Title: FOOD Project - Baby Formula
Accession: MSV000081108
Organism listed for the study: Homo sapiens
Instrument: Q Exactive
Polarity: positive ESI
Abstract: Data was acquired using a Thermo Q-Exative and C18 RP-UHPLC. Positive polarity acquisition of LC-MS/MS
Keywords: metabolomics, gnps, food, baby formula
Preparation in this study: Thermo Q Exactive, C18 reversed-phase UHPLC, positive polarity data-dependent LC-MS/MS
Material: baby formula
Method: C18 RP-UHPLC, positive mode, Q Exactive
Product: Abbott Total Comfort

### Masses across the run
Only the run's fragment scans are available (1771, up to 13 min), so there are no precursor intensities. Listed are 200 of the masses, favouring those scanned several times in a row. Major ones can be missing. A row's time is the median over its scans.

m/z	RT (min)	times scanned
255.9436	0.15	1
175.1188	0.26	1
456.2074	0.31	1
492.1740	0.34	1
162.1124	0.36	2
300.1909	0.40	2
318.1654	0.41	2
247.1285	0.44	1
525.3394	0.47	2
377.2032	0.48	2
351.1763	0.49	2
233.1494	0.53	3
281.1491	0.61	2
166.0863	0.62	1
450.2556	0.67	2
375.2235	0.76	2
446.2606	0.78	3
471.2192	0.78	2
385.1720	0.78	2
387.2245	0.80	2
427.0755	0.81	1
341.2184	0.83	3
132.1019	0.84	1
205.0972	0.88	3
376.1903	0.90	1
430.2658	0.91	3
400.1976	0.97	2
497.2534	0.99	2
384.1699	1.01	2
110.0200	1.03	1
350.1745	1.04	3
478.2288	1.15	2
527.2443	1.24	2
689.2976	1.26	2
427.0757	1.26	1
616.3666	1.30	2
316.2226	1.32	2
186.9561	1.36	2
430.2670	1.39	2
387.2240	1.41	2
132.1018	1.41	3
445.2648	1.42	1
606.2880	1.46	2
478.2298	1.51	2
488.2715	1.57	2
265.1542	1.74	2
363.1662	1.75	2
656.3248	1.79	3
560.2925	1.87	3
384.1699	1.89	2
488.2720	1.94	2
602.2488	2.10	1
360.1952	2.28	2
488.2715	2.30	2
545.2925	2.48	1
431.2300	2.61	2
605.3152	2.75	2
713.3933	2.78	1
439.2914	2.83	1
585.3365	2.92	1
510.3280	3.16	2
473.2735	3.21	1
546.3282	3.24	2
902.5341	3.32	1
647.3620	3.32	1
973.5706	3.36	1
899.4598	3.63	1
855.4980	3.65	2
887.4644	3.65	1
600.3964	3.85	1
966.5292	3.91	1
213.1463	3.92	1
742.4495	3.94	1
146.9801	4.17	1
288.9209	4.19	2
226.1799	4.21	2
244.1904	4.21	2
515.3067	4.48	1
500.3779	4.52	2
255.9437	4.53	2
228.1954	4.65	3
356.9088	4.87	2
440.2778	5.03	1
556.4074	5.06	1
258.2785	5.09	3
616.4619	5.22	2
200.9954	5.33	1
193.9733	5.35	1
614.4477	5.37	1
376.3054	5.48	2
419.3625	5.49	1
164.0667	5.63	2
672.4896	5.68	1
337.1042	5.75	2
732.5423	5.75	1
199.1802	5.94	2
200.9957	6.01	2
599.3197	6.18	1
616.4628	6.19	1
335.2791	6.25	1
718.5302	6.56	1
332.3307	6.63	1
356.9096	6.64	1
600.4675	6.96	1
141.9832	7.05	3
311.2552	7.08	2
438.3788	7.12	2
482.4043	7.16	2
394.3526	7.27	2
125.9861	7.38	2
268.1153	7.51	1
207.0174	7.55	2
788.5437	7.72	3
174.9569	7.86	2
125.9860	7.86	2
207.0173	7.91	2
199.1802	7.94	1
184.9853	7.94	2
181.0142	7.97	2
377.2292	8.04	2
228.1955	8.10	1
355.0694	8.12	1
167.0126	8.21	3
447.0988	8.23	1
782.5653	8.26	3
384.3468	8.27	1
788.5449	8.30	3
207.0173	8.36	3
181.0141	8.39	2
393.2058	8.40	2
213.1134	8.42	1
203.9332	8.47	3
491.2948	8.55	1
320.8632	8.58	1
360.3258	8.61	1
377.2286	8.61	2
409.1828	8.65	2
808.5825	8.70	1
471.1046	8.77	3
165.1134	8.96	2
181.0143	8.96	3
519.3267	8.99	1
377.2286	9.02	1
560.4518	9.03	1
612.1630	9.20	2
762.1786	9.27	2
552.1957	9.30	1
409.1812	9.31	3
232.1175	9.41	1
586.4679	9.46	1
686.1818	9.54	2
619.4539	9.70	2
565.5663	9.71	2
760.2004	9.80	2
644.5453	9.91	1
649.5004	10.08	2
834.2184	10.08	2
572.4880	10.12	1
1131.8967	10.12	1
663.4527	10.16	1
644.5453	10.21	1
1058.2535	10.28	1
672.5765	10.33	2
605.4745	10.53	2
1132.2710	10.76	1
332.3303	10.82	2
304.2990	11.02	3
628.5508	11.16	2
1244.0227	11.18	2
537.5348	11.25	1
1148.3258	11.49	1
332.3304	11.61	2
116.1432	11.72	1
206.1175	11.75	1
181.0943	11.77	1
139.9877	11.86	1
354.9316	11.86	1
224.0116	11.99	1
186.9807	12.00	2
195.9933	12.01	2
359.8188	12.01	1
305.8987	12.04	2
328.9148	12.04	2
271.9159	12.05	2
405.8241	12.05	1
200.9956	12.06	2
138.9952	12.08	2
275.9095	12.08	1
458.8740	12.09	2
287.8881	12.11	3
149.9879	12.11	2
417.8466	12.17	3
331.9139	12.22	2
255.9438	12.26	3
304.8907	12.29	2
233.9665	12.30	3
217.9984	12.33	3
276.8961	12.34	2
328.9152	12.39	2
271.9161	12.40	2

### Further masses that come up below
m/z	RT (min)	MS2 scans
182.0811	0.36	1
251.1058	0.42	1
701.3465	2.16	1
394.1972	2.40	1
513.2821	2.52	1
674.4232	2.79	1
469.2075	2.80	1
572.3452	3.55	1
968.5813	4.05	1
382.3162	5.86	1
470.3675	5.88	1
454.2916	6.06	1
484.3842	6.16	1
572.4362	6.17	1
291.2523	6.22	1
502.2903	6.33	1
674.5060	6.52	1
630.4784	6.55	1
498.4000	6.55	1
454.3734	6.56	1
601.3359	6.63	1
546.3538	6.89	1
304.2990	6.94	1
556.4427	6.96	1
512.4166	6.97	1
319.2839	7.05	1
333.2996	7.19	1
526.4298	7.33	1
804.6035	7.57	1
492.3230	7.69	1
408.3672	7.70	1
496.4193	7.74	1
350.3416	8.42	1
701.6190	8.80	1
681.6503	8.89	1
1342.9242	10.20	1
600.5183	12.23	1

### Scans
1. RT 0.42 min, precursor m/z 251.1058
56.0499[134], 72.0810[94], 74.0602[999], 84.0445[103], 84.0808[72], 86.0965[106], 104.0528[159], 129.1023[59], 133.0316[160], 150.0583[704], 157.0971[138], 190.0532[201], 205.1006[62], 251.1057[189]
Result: [M+H]+, C9H18N2O4S, NC(C(=O)NC(CCSC)C(=O)O)C(C)O, Thr-Met [level 2].
Assigned peaks:
  56.0499 = C3H6N+
  72.0810 = C4H10N+
  74.0602 = C3H8NO+
  84.0445 = C4H6NO+
  84.0808 = C5H10N+
  86.0965 = C5H12N+
  104.0528 = C4H10NS+
  129.1023 = C6H13N2O+
  133.0316 = C5H9O2S+
  150.0583 = C5H12NO2S+
  157.0971 = C7H13N2O2+ (C2H6O2S lost)
  190.0532 = C7H12NO3S+ (C2H7NO lost)
  205.1006 = C8H17N2O2S+ (CH2O2 lost)
  251.1057 = C9H19N2O4S+ precursor

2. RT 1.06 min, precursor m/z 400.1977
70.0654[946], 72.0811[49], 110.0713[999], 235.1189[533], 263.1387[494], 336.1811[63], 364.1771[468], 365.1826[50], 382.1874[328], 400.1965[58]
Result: [M+H]+ of C20H25N5O4; probably NC(Cc1cnc[nH]1)C(=O)N1CCCC1C(=O)NC(Cc1ccccc1)C(=O)O or a near isomer. Class: Polypeptides.
Assigned peaks:
  70.0654 = C4H8N+
  72.0811 = C4H10N+
  110.0713 = C5H8N3+
  235.1189 = C11H15N4O2+
  263.1387 = C14H19N2O3+
  336.1811 = C19H22N5O+ (CH2O2 + H2O lost)
  364.1771 = C20H22N5O2+ (2 H2O lost)
  382.1874 = C20H24N5O3+ (H2O lost)
  400.1965 = C20H26N5O4+ precursor

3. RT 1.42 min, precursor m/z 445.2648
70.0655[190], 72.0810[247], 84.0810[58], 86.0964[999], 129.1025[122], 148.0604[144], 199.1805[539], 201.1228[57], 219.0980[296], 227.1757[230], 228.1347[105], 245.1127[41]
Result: [M+H]+ of C20H36N4O7; a weak lead is CCC(C)C(NC(=O)C(N)CC(C)C)C(=O)NC(C)C(=O)NC(CCC(=O)O)C(=O)O or something close to it.
Assigned peaks:
  70.0655 = C4H8N+
  72.0810 = C4H10N+
  84.0810 = C5H10N+
  86.0964 = C5H12N+
  129.1025 = C6H13N2O+
  148.0604 = C5H10NO4+
  199.1805 = C11H23N2O+
  201.1228 = C9H17N2O3+
  219.0980 = C8H15N2O5+
  227.1757 = C12H23N2O2+
  228.1347 = C10H18N3O3+
  245.1127 = C10H17N2O5+

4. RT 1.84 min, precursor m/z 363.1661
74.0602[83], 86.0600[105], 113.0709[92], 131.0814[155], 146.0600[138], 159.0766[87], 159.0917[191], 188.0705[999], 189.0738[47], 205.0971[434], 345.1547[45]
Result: [M+H]+ of C17H22N4O5; probably CC(O)C(NC(=O)CN)C(=O)NC(Cc1c[nH]c2ccccc12)C(=O)O or a near isomer. Class: Carboxylic acids and derivatives.
Assigned peaks:
  74.0602 = C3H8NO+
  86.0600 = C4H8NO+
  113.0709 = C5H9N2O+
  131.0814 = C5H11N2O2+
  146.0600 = C9H8NO+
  159.0766 = C6H11N2O3+
  159.0917 = C10H11N2+
  188.0705 = C11H10NO2+
  205.0971 = C11H13N2O2+
  345.1547 = C17H21N4O4+ (H2O lost)

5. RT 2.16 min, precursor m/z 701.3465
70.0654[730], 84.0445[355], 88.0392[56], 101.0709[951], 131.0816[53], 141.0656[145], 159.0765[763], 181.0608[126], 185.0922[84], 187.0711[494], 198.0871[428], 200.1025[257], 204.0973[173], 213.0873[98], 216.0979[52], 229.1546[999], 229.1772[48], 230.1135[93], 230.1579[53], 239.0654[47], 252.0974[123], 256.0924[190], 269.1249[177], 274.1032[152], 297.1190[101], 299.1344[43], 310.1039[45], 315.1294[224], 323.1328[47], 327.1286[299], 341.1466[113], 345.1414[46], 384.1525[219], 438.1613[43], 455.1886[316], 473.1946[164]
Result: [M+H]+ of C29H48N8O12; a weak lead is CC(C)CC(NC(=O)C1CCCN1C(=O)C(C)NC(=O)C(CO)NC(=O)C(CCC(N)=O)NC(=O)C(C)NC(=O)C(N)CC(=O)O)C(=O)O or something close to it.
Assigned peaks:
  70.0654 = C4H8N+
  84.0445 = C4H6NO+
  88.0392 = C3H6NO2+
  101.0709 = C4H9N2O+
  131.0816 = C5H11N2O2+
  141.0656 = C6H9N2O2+
  159.0765 = C6H11N2O3+
  181.0608 = C8H9N2O3+
  185.0922 = C8H13N2O3+
  187.0711 = C7H11N2O4+
  198.0871 = C8H12N3O3+
  200.1025 = C8H14N3O3+
  204.0973 = C7H14N3O4+
  216.0979 = C8H14N3O4+
  229.1546 = C11H21N2O3+
  229.1772 = C9H21N6O+
  230.1135 = C9H16N3O4+
  239.0654 = C10H11N2O5+
  252.0974 = C11H14N3O4+
  256.0924 = C10H14N3O5+
  274.1032 = C10H16N3O6+
  323.1328 = C13H23O9+
  473.1946 = C13H29N8O11+

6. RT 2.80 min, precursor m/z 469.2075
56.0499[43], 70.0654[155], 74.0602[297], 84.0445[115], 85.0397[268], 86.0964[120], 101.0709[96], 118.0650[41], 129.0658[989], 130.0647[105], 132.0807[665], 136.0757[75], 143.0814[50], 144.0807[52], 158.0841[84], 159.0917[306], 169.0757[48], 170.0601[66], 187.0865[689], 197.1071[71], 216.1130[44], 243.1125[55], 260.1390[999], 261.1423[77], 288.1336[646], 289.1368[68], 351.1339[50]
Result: [M+H]+ of C24H28N4O6; a weak lead is CC(O)C(N)C(=O)NC(Cc1c[nH]c2ccccc12)C(=O)NC(Cc1ccc(O)cc1)C(=O)O or something close to it. Class: Polypeptides.
Assigned peaks:
  56.0499 = C3H6N+
  70.0654 = C4H8N+
  74.0602 = C3H8NO+
  84.0445 = C4H6NO+
  85.0397 = C3H5N2O+
  86.0964 = C5H12N+
  101.0709 = C4H9N2O+
  118.0650 = C8H8N+
  129.0658 = C5H9N2O2+
  130.0647 = C9H8N+
  132.0807 = C9H10N+
  136.0757 = C8H10NO+
  143.0814 = C6H11N2O2+
  144.0807 = C10H10N+
  159.0917 = C10H11N2+
  169.0757 = C11H9N2+
  170.0601 = C11H8NO+
  187.0865 = C11H11N2O+
  197.1071 = C13H13N2+
  216.1130 = C12H14N3O+
  243.1125 = C14H15N2O2+
  260.1390 = C14H18N3O2+
  288.1336 = C15H18N3O3+
  351.1339 = C20H19N2O4+

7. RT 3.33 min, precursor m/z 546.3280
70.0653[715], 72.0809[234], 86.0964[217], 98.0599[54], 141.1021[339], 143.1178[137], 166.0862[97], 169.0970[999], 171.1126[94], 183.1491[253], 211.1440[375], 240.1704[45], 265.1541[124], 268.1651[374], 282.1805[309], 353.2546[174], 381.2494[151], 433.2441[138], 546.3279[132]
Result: [M+H]+ of C28H43N5O6; a weak lead is CCC(C)C(N)C(=O)N1CCCC1C(=O)NC(C)C(=O)NC(C(=O)NC(Cc1ccccc1)C(=O)O)C(C)C or something close to it. Class: Polypeptides.
Structure candidates for C28H43N5O6 [M+H]+, most likely first:
  CCC(C)C(N)C(=O)N1CCCC1C(=O)NC(C)C(=O)NC(C(=O)NC(Cc1ccccc1)C(=O)O)C(C)C (0.41)
  CC(C)CC(N)C(=O)N1CCCC1C(=O)NC(C)C(=O)NC(C(=O)NC(Cc1ccccc1)C(=O)O)C(C)C (in silico) (0.04)
  something else (0.55)
Assigned peaks:
  70.0653 = C4H8N+
  72.0809 = C4H10N+
  86.0964 = C5H12N+
  98.0599 = C5H8NO+
  141.1021 = C7H13N2O+
  143.1178 = C7H15N2O+
  166.0862 = C9H12NO2+
  169.0970 = C8H13N2O2+
  171.1126 = C8H15N2O2+
  183.1491 = C10H19N2O+
  211.1440 = C11H19N2O2+
  240.1704 = C12H22N3O2+
  265.1541 = C14H21N2O3+
  268.1651 = C13H22N3O3+
  282.1805 = C14H24N3O3+
  353.2546 = C18H33N4O3+
  381.2494 = C19H33N4O4+
  433.2441 = C22H33N4O5+
  546.3279 = C28H44N5O6+ precursor

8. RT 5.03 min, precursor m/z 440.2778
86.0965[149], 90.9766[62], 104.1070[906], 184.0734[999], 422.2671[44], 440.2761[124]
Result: Lipid: LPC 12:0 (C20H42NO7P, [M+H]+). The spectrum gives chain length, not branching or attachment site.
Assigned peaks:
  86.0965 = C5H12N+
  104.1070 = C5H14NO+
  184.0734 = C5H15NO4P+
  422.2671 = C20H41NO6P+ (H2O lost)
  440.2761 = C20H43NO7P+ precursor

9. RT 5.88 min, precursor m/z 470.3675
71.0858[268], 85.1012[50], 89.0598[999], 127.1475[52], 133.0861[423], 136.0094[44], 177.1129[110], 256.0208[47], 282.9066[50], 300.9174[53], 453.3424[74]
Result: [M+NH4]+ of C23H48O8; a weak lead is CCCCCCCCCOCCOCCOCCOCCOCCOCCOCCO or something close to it. Class: Organooxygen compounds.
Structure candidates for C23H48O8 [M+NH4]+, most likely first:
  CCCCCCCCCOCCOCCOCCOCCOCCOCCOCCO (0.41)
  CCC(C)CCCCCOCCOCCOCCOCCOCCOCCOCCO (in silico) (0.03)
  CC(C)CCCCCCOCCOCCOCCOCCOCCOCCOCCO (in silico) (0.03)
  something else (0.53)
Assigned peaks:
  71.0858 = C5H11+
  85.1012 = C6H13+
  89.0598 = C4H9O2+
  127.1475 = C9H19+
  133.0861 = C6H13O3+
  177.1129 = C8H17O4+
  453.3424 = C23H49O8+ (NH3 lost)

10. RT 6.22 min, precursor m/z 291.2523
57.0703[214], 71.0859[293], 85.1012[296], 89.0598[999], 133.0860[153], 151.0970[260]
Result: [M+H]+ of C16H34O4; probably 2-[2-(2-decoxyethoxy)ethoxy]ethanol, CCCCCCCCCCOCCOCCOCCO or a near isomer.
Assigned peaks:
  57.0703 = C4H9+
  71.0859 = C5H11+
  85.1012 = C6H13+
  151.0970 = C6H15O4+

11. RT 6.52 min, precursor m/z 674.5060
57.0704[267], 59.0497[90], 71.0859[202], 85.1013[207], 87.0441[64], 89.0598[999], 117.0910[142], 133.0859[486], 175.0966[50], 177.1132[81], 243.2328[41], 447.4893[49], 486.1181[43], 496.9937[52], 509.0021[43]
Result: [M+NH4]+ of C33H68O12; a weak lead is CCCCCCCCCCCOCCOCCOCCOCCOCCOCCOCCOCCOCCOCCOCCO or something close to it.
Assigned peaks:
  57.0704 = C4H9+
  59.0497 = C3H7O+
  71.0859 = C5H11+
  85.1013 = C6H13+
  87.0441 = C4H7O2+
  89.0598 = C4H9O2+
  117.0910 = C6H13O2+
  133.0859 = C6H13O3+
  175.0966 = C8H15O4+
  243.2328 = C15H31O2+

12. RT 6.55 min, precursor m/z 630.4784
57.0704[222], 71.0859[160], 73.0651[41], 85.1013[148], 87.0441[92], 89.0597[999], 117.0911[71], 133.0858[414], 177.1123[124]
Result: [M+NH4]+ of C31H64O11; a weak lead is CCCCCCCCCCCOCCOCCOCCOCCOCCOCCOCCOCCOCCOCCO or something close to it. Class: Organooxygen compounds.
Assigned peaks:
  57.0704 = C4H9+
  71.0859 = C5H11+
  73.0651 = C4H9O+
  85.1013 = C6H13+
  87.0441 = C4H7O2+
  89.0597 = C4H9O2+
  117.0911 = C6H13O2+
  133.0858 = C6H13O3+
  177.1123 = C8H17O4+

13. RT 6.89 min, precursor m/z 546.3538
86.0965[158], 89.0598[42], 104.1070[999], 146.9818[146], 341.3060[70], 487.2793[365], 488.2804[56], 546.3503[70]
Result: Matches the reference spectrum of LPC 18:0: C26H54NO7P, ion [M+Na]+. The spectrum gives chain length, not branching or attachment site. Class: lysophosphatidylcholine.
Assigned peaks:
  86.0965 = C5H12N+
  104.1070 = C5H14NO+
  146.9818 = C2H5NaO4P+
  341.3060 = C21H41O3+
  487.2793 = C23H45NaO7P+ (C3H9N lost)
  546.3503 = C26H54NNaO7P+ precursor

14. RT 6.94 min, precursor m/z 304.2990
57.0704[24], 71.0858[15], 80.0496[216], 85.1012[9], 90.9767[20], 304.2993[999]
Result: Cetylpyridinium, CCCCCCCCCCCCCCCC[n+]1ccccc1 or a close isomer (C21H38N, [M]+). Class: Pyridines and derivatives.
Assigned peaks:
  57.0704 = C4H9+
  71.0858 = C5H11+
  80.0496 = C5H6N+
  85.1012 = C6H13+
  304.2993 = C21H38N+ precursor

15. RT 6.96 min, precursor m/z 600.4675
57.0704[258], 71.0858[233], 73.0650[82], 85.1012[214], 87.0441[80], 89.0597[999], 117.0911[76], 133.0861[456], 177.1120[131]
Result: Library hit: Polidocanol; C30H62O10; [M+NH4]+; CCCCCCCCCCCCOCCOCCOCCOCCOCCOCCOCCOCCOCCO. Chain, branch and double-bond positions are not determined. (Organooxygen compounds).
Assigned peaks:
  57.0704 = C4H9+
  71.0858 = C5H11+
  73.0650 = C4H9O+
  85.1012 = C6H13+
  89.0597 = C4H9O2+
  117.0911 = C6H13O2+
  133.0861 = C6H13O3+
  177.1120 = C8H17O4+

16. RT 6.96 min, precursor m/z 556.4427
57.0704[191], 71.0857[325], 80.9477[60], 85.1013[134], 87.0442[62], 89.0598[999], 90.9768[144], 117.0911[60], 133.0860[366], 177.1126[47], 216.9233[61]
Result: [M+NH4]+ of C28H58O9; probably Octaethylene glycol monododecyl ether, CCCCCCCCCCCCOCCOCCOCCOCCOCCOCCOCCOCCO or a near isomer.
Assigned peaks:
  57.0704 = C4H9+
  71.0857 = C5H11+
  85.1013 = C6H13+
  87.0442 = C4H7O2+
  89.0598 = C4H9O2+
  117.0911 = C6H13O2+
  133.0860 = C6H13O3+
  177.1126 = C8H17O4+

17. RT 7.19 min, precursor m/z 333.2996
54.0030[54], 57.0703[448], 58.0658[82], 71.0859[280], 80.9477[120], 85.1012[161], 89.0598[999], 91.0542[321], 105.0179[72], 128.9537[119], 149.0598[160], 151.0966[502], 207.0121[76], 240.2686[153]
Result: [M+H]+ of C19H40O4; a weak lead is 2-[2-(2-tridecoxyethoxy)ethoxy]ethanol, CCCCCCCCCCCCCOCCOCCOCCO or something close to it. Class: Organooxygen compounds.
Assigned peaks:
  57.0703 = C4H9+
  71.0859 = C5H11+
  85.1012 = C6H13+
  91.0542 = C7H7+
  151.0966 = C6H15O4+

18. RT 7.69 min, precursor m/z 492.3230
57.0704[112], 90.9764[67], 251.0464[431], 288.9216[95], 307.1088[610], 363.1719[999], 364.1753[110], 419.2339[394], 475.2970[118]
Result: [M+NH4]+ of C28H43O4P; best candidate, uncertain: bis(2,4-ditert-butylphenyl) hydrogen phosphate, CC(C)(C)c1ccc(OP(=O)(O)Oc2ccc(C(C)(C)C)cc2C(C)(C)C)c(C(C)(C)C)c1.
Structure candidates for C28H43O4P [M+NH4]+, most likely first:
  bis(2,4-ditert-butylphenyl) hydrogen phosphate, CC(C)(C)c1ccc(OP(=O)(O)Oc2ccc(C(C)(C)C)cc2C(C)(C)C)c(C(C)(C)C)c1 (0.64)
  bis(2,6-ditert-butylphenyl) hydrogen phosphate, CC(C)(C)c1cccc(C(C)(C)C)c1OP(=O)(O)Oc1c(C(C)(C)C)cccc1C(C)(C)C (0.04)
  bis(3,5-ditert-butylphenyl) hydrogen phosphate, CC(C)(C)c1cc(OP(=O)(O)Oc2cc(C(C)(C)C)cc(C(C)(C)C)c2)cc(C(C)(C)C)c1 (0.03)
  something else (0.29)
Assigned peaks:
  57.0704 = C4H9+
  251.0464 = C12H12O4P+
  307.1088 = C16H20O4P+
  363.1719 = C20H28O4P+
  419.2339 = C24H36O4P+ (C4H11N lost)
  475.2970 = C28H44O4P+ (NH3 lost)

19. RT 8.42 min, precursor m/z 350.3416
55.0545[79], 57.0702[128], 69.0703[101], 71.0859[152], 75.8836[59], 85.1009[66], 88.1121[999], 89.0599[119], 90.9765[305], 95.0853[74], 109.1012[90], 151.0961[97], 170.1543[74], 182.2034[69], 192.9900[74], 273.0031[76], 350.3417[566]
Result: [M+H]+ of C23H43NO; probably amylamine-C18:2, CCCCCC=CCC=CCCCCCCCC(=O)NCCCCC or a near isomer. Class: Fatty Acyls.
Structure candidates for C23H43NO [M+H]+, most likely first:
  amylamine-C18:2, CCCCCC=CCC=CCCCCCCCC(=O)NCCCCC (0.34)
  something else (0.66)
Assigned peaks:
  55.0545 = C4H7+
  57.0702 = C4H9+
  69.0703 = C5H9+
  71.0859 = C5H11+
  85.1009 = C6H13+
  88.1121 = C5H14N+
  95.0853 = C7H11+
  109.1012 = C8H13+
  170.1543 = C10H20NO+
  350.3417 = C23H44NO+ precursor

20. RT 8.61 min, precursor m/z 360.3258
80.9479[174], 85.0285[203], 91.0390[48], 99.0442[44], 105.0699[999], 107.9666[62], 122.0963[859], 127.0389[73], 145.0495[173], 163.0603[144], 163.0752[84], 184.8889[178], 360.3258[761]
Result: [M+H]+ of C24H41NO; a weak lead is C16 0 N-Acyl 2-phenylethylamine, CCCCCCCCCCCCCCCC(=O)NCCc1ccccc1 or something close to it. Class: Fatty Acyls.
Assigned peaks:
  105.0699 = C8H9+
  122.0963 = C8H12N+
  360.3258 = C24H42NO+ precursor

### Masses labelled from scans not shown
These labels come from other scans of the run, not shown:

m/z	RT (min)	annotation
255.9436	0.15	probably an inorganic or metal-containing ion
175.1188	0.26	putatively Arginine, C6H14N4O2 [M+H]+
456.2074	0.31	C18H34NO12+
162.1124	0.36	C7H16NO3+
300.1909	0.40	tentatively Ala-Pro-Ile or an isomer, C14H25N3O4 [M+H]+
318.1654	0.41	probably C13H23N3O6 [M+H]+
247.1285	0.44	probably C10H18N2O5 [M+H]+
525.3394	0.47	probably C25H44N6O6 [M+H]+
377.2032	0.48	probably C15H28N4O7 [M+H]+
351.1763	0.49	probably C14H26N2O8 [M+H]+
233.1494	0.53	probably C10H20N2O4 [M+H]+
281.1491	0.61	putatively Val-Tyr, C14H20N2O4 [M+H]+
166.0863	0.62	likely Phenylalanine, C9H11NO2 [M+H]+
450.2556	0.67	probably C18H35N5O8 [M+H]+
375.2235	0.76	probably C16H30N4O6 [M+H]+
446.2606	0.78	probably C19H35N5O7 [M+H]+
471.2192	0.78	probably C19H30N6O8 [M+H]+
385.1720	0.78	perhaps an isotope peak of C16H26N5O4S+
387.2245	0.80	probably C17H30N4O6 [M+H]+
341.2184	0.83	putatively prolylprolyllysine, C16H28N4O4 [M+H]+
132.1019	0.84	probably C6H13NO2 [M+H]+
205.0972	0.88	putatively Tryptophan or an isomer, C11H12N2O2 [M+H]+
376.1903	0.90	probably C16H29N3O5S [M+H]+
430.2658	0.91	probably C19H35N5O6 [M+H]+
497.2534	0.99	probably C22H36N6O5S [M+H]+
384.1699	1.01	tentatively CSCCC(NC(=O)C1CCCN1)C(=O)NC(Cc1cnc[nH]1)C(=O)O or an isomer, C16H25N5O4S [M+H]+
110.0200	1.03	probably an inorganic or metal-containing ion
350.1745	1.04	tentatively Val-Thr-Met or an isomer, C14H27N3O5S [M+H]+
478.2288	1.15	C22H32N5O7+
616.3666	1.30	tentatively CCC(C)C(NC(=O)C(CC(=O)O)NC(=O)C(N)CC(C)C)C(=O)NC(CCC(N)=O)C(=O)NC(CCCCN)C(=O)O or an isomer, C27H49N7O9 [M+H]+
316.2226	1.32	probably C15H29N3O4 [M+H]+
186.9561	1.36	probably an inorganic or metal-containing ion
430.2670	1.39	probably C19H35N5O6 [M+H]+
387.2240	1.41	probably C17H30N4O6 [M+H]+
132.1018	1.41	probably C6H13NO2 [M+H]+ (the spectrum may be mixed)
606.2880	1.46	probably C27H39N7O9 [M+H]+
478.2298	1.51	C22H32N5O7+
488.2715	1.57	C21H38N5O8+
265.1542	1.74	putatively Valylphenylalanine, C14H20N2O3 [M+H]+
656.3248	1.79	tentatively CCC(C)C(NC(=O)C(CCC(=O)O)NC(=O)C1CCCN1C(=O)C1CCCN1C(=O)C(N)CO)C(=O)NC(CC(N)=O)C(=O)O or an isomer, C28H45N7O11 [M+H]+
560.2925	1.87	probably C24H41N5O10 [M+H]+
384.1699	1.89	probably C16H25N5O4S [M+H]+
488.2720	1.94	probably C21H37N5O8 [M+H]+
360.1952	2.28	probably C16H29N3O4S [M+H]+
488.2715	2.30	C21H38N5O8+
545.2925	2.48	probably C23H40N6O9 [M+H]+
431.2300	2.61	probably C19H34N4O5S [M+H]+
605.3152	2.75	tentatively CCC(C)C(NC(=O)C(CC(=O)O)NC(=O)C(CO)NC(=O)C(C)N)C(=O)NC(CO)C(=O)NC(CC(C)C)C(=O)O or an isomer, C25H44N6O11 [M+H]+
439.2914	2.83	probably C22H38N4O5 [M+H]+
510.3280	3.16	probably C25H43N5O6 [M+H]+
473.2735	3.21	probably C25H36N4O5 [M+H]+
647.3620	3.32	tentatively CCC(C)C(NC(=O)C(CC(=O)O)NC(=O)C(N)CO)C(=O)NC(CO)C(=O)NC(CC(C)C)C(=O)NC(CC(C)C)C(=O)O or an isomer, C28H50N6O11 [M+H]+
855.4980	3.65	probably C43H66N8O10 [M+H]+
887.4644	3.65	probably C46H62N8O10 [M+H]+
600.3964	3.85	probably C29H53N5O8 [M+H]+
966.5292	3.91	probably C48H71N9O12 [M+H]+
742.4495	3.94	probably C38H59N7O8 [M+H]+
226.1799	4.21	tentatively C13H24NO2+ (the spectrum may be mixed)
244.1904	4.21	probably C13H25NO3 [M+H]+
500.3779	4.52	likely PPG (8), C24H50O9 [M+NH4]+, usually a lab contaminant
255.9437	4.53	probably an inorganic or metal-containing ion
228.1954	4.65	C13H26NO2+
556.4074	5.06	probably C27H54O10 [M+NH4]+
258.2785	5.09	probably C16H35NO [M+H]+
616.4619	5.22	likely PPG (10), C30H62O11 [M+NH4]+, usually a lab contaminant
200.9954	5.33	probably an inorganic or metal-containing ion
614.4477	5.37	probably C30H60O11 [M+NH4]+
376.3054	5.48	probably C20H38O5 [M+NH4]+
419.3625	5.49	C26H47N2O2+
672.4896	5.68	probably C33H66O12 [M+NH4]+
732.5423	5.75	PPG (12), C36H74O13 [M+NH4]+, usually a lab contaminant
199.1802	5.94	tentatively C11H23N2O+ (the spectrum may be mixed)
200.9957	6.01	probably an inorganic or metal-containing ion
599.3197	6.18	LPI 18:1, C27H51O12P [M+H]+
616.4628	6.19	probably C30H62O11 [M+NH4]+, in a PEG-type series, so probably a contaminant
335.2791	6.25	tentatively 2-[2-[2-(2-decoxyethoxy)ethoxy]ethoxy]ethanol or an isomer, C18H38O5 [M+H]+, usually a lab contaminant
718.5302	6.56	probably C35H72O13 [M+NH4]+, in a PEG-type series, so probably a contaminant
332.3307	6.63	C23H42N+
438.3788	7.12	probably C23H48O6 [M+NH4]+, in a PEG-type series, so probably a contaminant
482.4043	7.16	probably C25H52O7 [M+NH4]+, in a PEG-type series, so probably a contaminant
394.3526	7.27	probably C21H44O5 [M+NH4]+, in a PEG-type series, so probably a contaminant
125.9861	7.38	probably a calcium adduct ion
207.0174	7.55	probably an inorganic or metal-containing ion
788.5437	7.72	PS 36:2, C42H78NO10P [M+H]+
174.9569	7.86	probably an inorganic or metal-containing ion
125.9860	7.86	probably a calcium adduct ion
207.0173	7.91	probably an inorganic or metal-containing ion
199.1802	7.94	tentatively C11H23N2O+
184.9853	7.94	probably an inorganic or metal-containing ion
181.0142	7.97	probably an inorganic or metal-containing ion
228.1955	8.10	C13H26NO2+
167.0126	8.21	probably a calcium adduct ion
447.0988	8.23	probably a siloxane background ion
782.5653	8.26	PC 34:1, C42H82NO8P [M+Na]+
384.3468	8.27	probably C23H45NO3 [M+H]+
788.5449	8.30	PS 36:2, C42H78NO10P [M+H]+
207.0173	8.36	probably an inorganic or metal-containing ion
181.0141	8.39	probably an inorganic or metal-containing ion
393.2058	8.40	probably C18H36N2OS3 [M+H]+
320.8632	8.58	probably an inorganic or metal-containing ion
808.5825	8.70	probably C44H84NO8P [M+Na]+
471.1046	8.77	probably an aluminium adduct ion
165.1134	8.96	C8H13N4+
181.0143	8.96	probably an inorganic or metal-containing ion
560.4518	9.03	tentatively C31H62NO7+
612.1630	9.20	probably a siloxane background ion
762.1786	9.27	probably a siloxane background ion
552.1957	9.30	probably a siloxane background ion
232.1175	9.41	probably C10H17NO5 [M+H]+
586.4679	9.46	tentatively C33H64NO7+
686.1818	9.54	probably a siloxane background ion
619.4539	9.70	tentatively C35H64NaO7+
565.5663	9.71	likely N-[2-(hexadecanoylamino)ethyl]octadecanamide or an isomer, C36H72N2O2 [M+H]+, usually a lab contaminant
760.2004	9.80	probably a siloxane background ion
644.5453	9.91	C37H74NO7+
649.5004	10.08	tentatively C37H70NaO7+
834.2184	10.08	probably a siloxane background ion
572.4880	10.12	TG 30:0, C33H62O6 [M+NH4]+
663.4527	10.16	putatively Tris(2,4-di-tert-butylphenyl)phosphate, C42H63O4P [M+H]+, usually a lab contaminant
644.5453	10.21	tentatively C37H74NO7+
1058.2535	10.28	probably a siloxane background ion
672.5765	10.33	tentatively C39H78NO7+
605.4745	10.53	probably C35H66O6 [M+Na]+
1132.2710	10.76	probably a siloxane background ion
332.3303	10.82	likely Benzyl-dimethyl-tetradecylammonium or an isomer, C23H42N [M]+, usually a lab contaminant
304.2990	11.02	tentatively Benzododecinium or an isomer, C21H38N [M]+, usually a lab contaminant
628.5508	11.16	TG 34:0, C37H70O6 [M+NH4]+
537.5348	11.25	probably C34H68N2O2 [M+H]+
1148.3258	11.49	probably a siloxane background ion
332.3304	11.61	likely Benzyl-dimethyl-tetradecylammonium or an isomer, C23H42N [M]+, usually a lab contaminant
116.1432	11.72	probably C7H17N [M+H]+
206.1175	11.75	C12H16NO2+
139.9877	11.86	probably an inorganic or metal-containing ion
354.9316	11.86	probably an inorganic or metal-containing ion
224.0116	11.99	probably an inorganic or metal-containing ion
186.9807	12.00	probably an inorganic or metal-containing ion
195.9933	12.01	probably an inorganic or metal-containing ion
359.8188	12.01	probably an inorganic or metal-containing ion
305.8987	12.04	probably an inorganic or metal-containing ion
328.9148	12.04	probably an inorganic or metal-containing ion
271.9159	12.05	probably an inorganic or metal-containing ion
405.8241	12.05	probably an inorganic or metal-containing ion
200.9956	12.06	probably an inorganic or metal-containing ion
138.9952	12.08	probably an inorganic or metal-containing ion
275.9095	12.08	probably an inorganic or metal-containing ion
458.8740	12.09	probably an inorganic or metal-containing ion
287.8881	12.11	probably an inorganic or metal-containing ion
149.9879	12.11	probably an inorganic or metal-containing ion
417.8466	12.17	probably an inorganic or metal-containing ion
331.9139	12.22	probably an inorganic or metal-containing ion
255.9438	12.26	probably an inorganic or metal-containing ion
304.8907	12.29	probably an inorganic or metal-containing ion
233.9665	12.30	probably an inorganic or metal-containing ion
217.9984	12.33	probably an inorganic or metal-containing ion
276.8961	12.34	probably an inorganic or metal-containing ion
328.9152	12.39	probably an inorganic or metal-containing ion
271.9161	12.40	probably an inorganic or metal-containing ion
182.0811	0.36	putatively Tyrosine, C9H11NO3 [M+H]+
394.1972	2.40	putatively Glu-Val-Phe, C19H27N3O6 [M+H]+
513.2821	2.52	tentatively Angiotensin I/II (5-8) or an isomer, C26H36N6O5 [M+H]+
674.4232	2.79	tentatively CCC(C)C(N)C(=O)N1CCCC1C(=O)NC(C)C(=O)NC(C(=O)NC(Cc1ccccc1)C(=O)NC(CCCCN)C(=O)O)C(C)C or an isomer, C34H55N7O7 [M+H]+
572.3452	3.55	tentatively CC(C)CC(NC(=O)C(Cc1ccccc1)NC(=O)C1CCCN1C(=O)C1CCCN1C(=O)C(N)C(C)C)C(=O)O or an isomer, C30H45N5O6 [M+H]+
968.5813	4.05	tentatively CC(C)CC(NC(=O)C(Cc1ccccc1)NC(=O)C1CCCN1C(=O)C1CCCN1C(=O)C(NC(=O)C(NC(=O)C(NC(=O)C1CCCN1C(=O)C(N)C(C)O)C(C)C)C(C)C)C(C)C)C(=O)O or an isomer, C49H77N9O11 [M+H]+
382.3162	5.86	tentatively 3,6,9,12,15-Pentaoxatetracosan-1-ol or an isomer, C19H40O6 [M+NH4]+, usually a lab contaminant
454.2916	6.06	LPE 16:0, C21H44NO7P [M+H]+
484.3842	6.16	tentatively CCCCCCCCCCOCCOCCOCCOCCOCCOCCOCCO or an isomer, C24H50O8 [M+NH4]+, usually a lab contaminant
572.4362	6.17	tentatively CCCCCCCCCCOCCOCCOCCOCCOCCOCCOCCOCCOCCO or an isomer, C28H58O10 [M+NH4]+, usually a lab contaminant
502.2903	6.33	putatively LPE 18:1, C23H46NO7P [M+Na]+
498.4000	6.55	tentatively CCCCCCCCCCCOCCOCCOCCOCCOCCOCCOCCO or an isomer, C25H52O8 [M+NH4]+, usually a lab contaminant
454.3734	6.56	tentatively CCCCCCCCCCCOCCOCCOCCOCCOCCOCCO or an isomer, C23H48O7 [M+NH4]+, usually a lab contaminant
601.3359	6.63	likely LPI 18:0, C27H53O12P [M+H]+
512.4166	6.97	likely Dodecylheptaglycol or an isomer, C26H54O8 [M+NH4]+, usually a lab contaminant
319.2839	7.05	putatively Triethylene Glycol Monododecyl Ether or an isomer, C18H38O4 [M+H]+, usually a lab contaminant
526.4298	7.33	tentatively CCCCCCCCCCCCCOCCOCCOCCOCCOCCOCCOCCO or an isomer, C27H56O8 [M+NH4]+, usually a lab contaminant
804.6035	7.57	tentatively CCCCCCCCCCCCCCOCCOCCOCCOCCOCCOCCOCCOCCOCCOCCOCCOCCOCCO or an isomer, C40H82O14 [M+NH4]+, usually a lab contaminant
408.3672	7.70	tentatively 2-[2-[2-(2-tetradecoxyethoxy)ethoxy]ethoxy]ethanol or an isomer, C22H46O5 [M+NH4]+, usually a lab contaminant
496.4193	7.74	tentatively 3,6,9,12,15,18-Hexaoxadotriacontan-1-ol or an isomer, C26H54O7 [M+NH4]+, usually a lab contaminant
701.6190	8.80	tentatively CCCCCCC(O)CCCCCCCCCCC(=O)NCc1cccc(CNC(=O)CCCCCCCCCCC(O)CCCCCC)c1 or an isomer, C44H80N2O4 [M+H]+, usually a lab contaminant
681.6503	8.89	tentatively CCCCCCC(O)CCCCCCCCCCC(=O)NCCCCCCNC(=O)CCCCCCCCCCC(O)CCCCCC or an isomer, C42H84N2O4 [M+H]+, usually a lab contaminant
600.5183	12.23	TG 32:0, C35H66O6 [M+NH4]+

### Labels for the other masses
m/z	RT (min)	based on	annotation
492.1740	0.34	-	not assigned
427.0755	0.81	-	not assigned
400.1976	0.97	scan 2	likely NC(Cc1cnc[nH]1)C(=O)N1CCCC1C(=O)NC(Cc1ccccc1)C(=O)O or an isomer, C20H25N5O4 [M+H]+
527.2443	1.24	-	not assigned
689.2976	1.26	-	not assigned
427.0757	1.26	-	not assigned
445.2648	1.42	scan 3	tentatively CCC(C)C(NC(=O)C(N)CC(C)C)C(=O)NC(C)C(=O)NC(CCC(=O)O)C(=O)O or an isomer, C20H36N4O7 [M+H]+
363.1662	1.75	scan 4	likely CC(O)C(NC(=O)CN)C(=O)NC(Cc1c[nH]c2ccccc12)C(=O)O or an isomer, C17H22N4O5 [M+H]+
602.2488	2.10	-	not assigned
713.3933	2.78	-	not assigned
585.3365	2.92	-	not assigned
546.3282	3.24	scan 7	tentatively CCC(C)C(N)C(=O)N1CCCC1C(=O)NC(C)C(=O)NC(C(=O)NC(Cc1ccccc1)C(=O)O)C(C)C or an isomer, C28H43N5O6 [M+H]+
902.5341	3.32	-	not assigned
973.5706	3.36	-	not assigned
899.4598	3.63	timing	probably [M+2Na-H]+ of the molecule that gives 855.4980 (C43H66N8O10)
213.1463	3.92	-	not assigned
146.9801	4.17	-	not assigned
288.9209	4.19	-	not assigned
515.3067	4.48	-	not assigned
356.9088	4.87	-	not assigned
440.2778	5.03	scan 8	LPC 12:0, C20H42NO7P [M+H]+
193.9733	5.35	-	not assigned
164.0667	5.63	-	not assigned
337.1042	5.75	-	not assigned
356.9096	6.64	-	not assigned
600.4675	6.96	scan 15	putatively Polidocanol or an isomer, C30H62O10 [M+NH4]+, usually a lab contaminant
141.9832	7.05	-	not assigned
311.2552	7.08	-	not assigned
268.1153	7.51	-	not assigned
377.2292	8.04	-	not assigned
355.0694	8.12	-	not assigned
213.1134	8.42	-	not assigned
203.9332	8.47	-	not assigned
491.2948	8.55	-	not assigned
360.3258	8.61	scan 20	tentatively C16 0 N-Acyl 2-phenylethylamine or an isomer, C24H41NO [M+H]+
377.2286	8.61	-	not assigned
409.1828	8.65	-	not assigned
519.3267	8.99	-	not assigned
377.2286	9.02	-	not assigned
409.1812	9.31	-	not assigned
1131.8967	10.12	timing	probably [2M+Na]+ of the molecule that gives 572.4880 (TG 30:0)
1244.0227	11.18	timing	probably [2M+Na]+ of the molecule that gives 628.5508 (TG 34:0)
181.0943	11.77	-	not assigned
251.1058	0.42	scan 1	putatively Thr-Met, C9H18N2O4S [M+H]+
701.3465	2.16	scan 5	tentatively CC(C)CC(NC(=O)C1CCCN1C(=O)C(C)NC(=O)C(CO)NC(=O)C(CCC(N)=O)NC(=O)C(C)NC(=O)C(N)CC(=O)O)C(=O)O or an isomer, C29H48N8O12 [M+H]+
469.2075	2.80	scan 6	tentatively CC(O)C(N)C(=O)NC(Cc1c[nH]c2ccccc12)C(=O)NC(Cc1ccc(O)cc1)C(=O)O or an isomer, C24H28N4O6 [M+H]+
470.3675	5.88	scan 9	tentatively CCCCCCCCCOCCOCCOCCOCCOCCOCCOCCO or an isomer, C23H48O8 [M+NH4]+, usually a lab contaminant
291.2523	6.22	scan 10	likely 2-[2-(2-decoxyethoxy)ethoxy]ethanol or an isomer, C16H34O4 [M+H]+, usually a lab contaminant
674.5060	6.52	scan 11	tentatively CCCCCCCCCCCOCCOCCOCCOCCOCCOCCOCCOCCOCCOCCOCCO or an isomer, C33H68O12 [M+NH4]+, usually a lab contaminant
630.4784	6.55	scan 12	tentatively CCCCCCCCCCCOCCOCCOCCOCCOCCOCCOCCOCCOCCOCCO or an isomer, C31H64O11 [M+NH4]+, usually a lab contaminant
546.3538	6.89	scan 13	putatively LPC 18:0, C26H54NO7P [M+Na]+
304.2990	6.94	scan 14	Cetylpyridinium or an isomer, C21H38N [M]+, usually a lab contaminant
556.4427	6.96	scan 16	likely Octaethylene glycol monododecyl ether or an isomer, C28H58O9 [M+NH4]+, usually a lab contaminant
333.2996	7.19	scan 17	tentatively 2-[2-(2-tridecoxyethoxy)ethoxy]ethanol or an isomer, C19H40O4 [M+H]+, usually a lab contaminant
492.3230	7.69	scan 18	tentatively bis(2,4-ditert-butylphenyl) hydrogen phosphate, C28H43O4P [M+NH4]+, usually a lab contaminant
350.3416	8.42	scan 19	likely amylamine-C18:2 or an isomer, C23H43NO [M+H]+
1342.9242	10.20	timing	probably [2M+NH4]+ of the molecule that gives 663.4527 (putatively Tris(2,4-di-tert-butylphenyl)phosphate), usually a lab contaminant

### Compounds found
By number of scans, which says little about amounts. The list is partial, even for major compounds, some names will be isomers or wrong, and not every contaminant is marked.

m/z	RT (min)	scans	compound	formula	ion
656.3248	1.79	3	tentatively CCC(C)C(NC(=O)C(CCC(=O)O)NC(=O)C1CCCN1C(=O)C1CCCN1C(=O)C(N)CO)C(=O)NC(CC(N)=O)C(=O)O or an isomer	C28H45N7O11	[M+H]+
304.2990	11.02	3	tentatively Benzododecinium or an isomer, usually a lab contaminant	C21H38N	[M]+
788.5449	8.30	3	PS 36:2	C42H78NO10P	[M+H]+
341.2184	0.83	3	putatively prolylprolyllysine	C16H28N4O4	[M+H]+
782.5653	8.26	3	PC 34:1	C42H82NO8P	[M+Na]+
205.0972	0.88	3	putatively Tryptophan or an isomer	C11H12N2O2	[M+H]+
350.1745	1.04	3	tentatively Val-Thr-Met or an isomer	C14H27N3O5S	[M+H]+
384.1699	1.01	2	tentatively CSCCC(NC(=O)C1CCCN1)C(=O)NC(Cc1cnc[nH]1)C(=O)O or an isomer	C16H25N5O4S	[M+H]+
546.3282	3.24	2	tentatively CCC(C)C(N)C(=O)N1CCCC1C(=O)NC(C)C(=O)NC(C(=O)NC(Cc1ccccc1)C(=O)O)C(C)C or an isomer	C28H43N5O6	[M+H]+
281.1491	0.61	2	putatively Val-Tyr	C14H20N2O4	[M+H]+
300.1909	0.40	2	tentatively Ala-Pro-Ile or an isomer	C14H25N3O4	[M+H]+
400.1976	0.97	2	likely NC(Cc1cnc[nH]1)C(=O)N1CCCC1C(=O)NC(Cc1ccccc1)C(=O)O or an isomer	C20H25N5O4	[M+H]+
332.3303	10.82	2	likely Benzyl-dimethyl-tetradecylammonium or an isomer, usually a lab contaminant	C23H42N	[M]+
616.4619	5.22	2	likely PPG (10), usually a lab contaminant	C30H62O11	[M+NH4]+
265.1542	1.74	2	putatively Valylphenylalanine	C14H20N2O3	[M+H]+
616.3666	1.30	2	tentatively CCC(C)C(NC(=O)C(CC(=O)O)NC(=O)C(N)CC(C)C)C(=O)NC(CCC(N)=O)C(=O)NC(CCCCN)C(=O)O or an isomer	C27H49N7O9	[M+H]+
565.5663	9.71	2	likely N-[2-(hexadecanoylamino)ethyl]octadecanamide or an isomer, usually a lab contaminant	C36H72N2O2	[M+H]+
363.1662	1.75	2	likely CC(O)C(NC(=O)CN)C(=O)NC(Cc1c[nH]c2ccccc12)C(=O)O or an isomer	C17H22N4O5	[M+H]+
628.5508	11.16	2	TG 34:0	C37H70O6	[M+NH4]+
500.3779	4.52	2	likely PPG (8), usually a lab contaminant	C24H50O9	[M+NH4]+
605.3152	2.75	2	tentatively CCC(C)C(NC(=O)C(CC(=O)O)NC(=O)C(CO)NC(=O)C(C)N)C(=O)NC(CO)C(=O)NC(CC(C)C)C(=O)O or an isomer	C25H44N6O11	[M+H]+
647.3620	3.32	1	tentatively CCC(C)C(NC(=O)C(CC(=O)O)NC(=O)C(N)CO)C(=O)NC(CO)C(=O)NC(CC(C)C)C(=O)NC(CC(C)C)C(=O)O or an isomer	C28H50N6O11	[M+H]+
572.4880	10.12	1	TG 30:0	C33H62O6	[M+NH4]+
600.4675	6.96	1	putatively Polidocanol or an isomer, usually a lab contaminant	C30H62O10	[M+NH4]+
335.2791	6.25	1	tentatively 2-[2-[2-(2-decoxyethoxy)ethoxy]ethoxy]ethanol or an isomer, usually a lab contaminant	C18H38O5	[M+H]+
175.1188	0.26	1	putatively Arginine	C6H14N4O2	[M+H]+
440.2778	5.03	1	LPC 12:0	C20H42NO7P	[M+H]+
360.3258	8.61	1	tentatively C16 0 N-Acyl 2-phenylethylamine or an isomer	C24H41NO	[M+H]+
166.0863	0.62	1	likely Phenylalanine	C9H11NO2	[M+H]+
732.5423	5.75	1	PPG (12), usually a lab contaminant	C36H74O13	[M+NH4]+
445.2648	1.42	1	tentatively CCC(C)C(NC(=O)C(N)CC(C)C)C(=O)NC(C)C(=O)NC(CCC(=O)O)C(=O)O or an isomer	C20H36N4O7	[M+H]+
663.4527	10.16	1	putatively Tris(2,4-di-tert-butylphenyl)phosphate, usually a lab contaminant	C42H63O4P	[M+H]+
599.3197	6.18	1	LPI 18:1	C27H51O12P	[M+H]+
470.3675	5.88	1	tentatively CCCCCCCCCOCCOCCOCCOCCOCCOCCOCCO or an isomer, usually a lab contaminant	C23H48O8	[M+NH4]+
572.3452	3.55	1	tentatively CC(C)CC(NC(=O)C(Cc1ccccc1)NC(=O)C1CCCN1C(=O)C1CCCN1C(=O)C(N)C(C)C)C(=O)O or an isomer	C30H45N5O6	[M+H]+
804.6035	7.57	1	tentatively CCCCCCCCCCCCCCOCCOCCOCCOCCOCCOCCOCCOCCOCCOCCOCCOCCOCCO or an isomer, usually a lab contaminant	C40H82O14	[M+NH4]+
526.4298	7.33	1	tentatively CCCCCCCCCCCCCOCCOCCOCCOCCOCCOCCOCCO or an isomer, usually a lab contaminant	C27H56O8	[M+NH4]+
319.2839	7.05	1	putatively Triethylene Glycol Monododecyl Ether or an isomer, usually a lab contaminant	C18H38O4	[M+H]+
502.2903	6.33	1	putatively LPE 18:1	C23H46NO7P	[M+Na]+
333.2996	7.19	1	tentatively 2-[2-(2-tridecoxyethoxy)ethoxy]ethanol or an isomer, usually a lab contaminant	C19H40O4	[M+H]+
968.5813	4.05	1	tentatively CC(C)CC(NC(=O)C(Cc1ccccc1)NC(=O)C1CCCN1C(=O)C1CCCN1C(=O)C(NC(=O)C(NC(=O)C(NC(=O)C1CCCN1C(=O)C(N)C(C)O)C(C)C)C(C)C)C(C)C)C(=O)O or an isomer	C49H77N9O11	[M+H]+
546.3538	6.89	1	putatively LPC 18:0	C26H54NO7P	[M+Na]+
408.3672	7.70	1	tentatively 2-[2-[2-(2-tetradecoxyethoxy)ethoxy]ethoxy]ethanol or an isomer, usually a lab contaminant	C22H46O5	[M+NH4]+
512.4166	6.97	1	likely Dodecylheptaglycol or an isomer, usually a lab contaminant	C26H54O8	[M+NH4]+
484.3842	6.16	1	tentatively CCCCCCCCCCOCCOCCOCCOCCOCCOCCOCCO or an isomer, usually a lab contaminant	C24H50O8	[M+NH4]+
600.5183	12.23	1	TG 32:0	C35H66O6	[M+NH4]+
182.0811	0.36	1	putatively Tyrosine	C9H11NO3	[M+H]+
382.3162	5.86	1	tentatively 3,6,9,12,15-Pentaoxatetracosan-1-ol or an isomer, usually a lab contaminant	C19H40O6	[M+NH4]+
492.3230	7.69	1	tentatively bis(2,4-ditert-butylphenyl) hydrogen phosphate, usually a lab contaminant	C28H43O4P	[M+NH4]+
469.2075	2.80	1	tentatively CC(O)C(N)C(=O)NC(Cc1c[nH]c2ccccc12)C(=O)NC(Cc1ccc(O)cc1)C(=O)O or an isomer	C24H28N4O6	[M+H]+
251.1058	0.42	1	putatively Thr-Met	C9H18N2O4S	[M+H]+
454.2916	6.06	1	LPE 16:0	C21H44NO7P	[M+H]+
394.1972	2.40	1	putatively Glu-Val-Phe	C19H27N3O6	[M+H]+
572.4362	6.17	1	tentatively CCCCCCCCCCOCCOCCOCCOCCOCCOCCOCCOCCOCCO or an isomer, usually a lab contaminant	C28H58O10	[M+NH4]+
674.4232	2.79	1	tentatively CCC(C)C(N)C(=O)N1CCCC1C(=O)NC(C)C(=O)NC(C(=O)NC(Cc1ccccc1)C(=O)NC(CCCCN)C(=O)O)C(C)C or an isomer	C34H55N7O7	[M+H]+
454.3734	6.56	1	tentatively CCCCCCCCCCCOCCOCCOCCOCCOCCOCCO or an isomer, usually a lab contaminant	C23H48O7	[M+NH4]+
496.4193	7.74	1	tentatively 3,6,9,12,15,18-Hexaoxadotriacontan-1-ol or an isomer, usually a lab contaminant	C26H54O7	[M+NH4]+
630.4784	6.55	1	tentatively CCCCCCCCCCCOCCOCCOCCOCCOCCOCCOCCOCCOCCOCCO or an isomer, usually a lab contaminant	C31H64O11	[M+NH4]+
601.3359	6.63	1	likely LPI 18:0	C27H53O12P	[M+H]+
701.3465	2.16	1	tentatively CC(C)CC(NC(=O)C1CCCN1C(=O)C(C)NC(=O)C(CO)NC(=O)C(CCC(N)=O)NC(=O)C(C)NC(=O)C(N)CC(=O)O)C(=O)O or an isomer	C29H48N8O12	[M+H]+
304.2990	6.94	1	Cetylpyridinium or an isomer, usually a lab contaminant	C21H38N	[M]+
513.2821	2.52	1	tentatively Angiotensin I/II (5-8) or an isomer	C26H36N6O5	[M+H]+
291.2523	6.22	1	likely 2-[2-(2-decoxyethoxy)ethoxy]ethanol or an isomer, usually a lab contaminant	C16H34O4	[M+H]+
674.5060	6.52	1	tentatively CCCCCCCCCCCOCCOCCOCCOCCOCCOCCOCCOCCOCCOCCOCCO or an isomer, usually a lab contaminant	C33H68O12	[M+NH4]+
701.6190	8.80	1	tentatively CCCCCCC(O)CCCCCCCCCCC(=O)NCc1cccc(CNC(=O)CCCCCCCCCCC(O)CCCCCC)c1 or an isomer, usually a lab contaminant	C44H80N2O4	[M+H]+
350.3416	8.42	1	likely amylamine-C18:2 or an isomer	C23H43NO	[M+H]+
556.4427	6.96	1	likely Octaethylene glycol monododecyl ether or an isomer, usually a lab contaminant	C28H58O9	[M+NH4]+
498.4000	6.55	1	tentatively CCCCCCCCCCCOCCOCCOCCOCCOCCOCCOCCO or an isomer, usually a lab contaminant	C25H52O8	[M+NH4]+
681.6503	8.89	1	tentatively CCCCCCC(O)CCCCCCCCCCC(=O)NCCCCCCNC(=O)CCCCCCCCCCC(O)CCCCCC or an isomer, usually a lab contaminant	C42H84N2O4	[M+H]+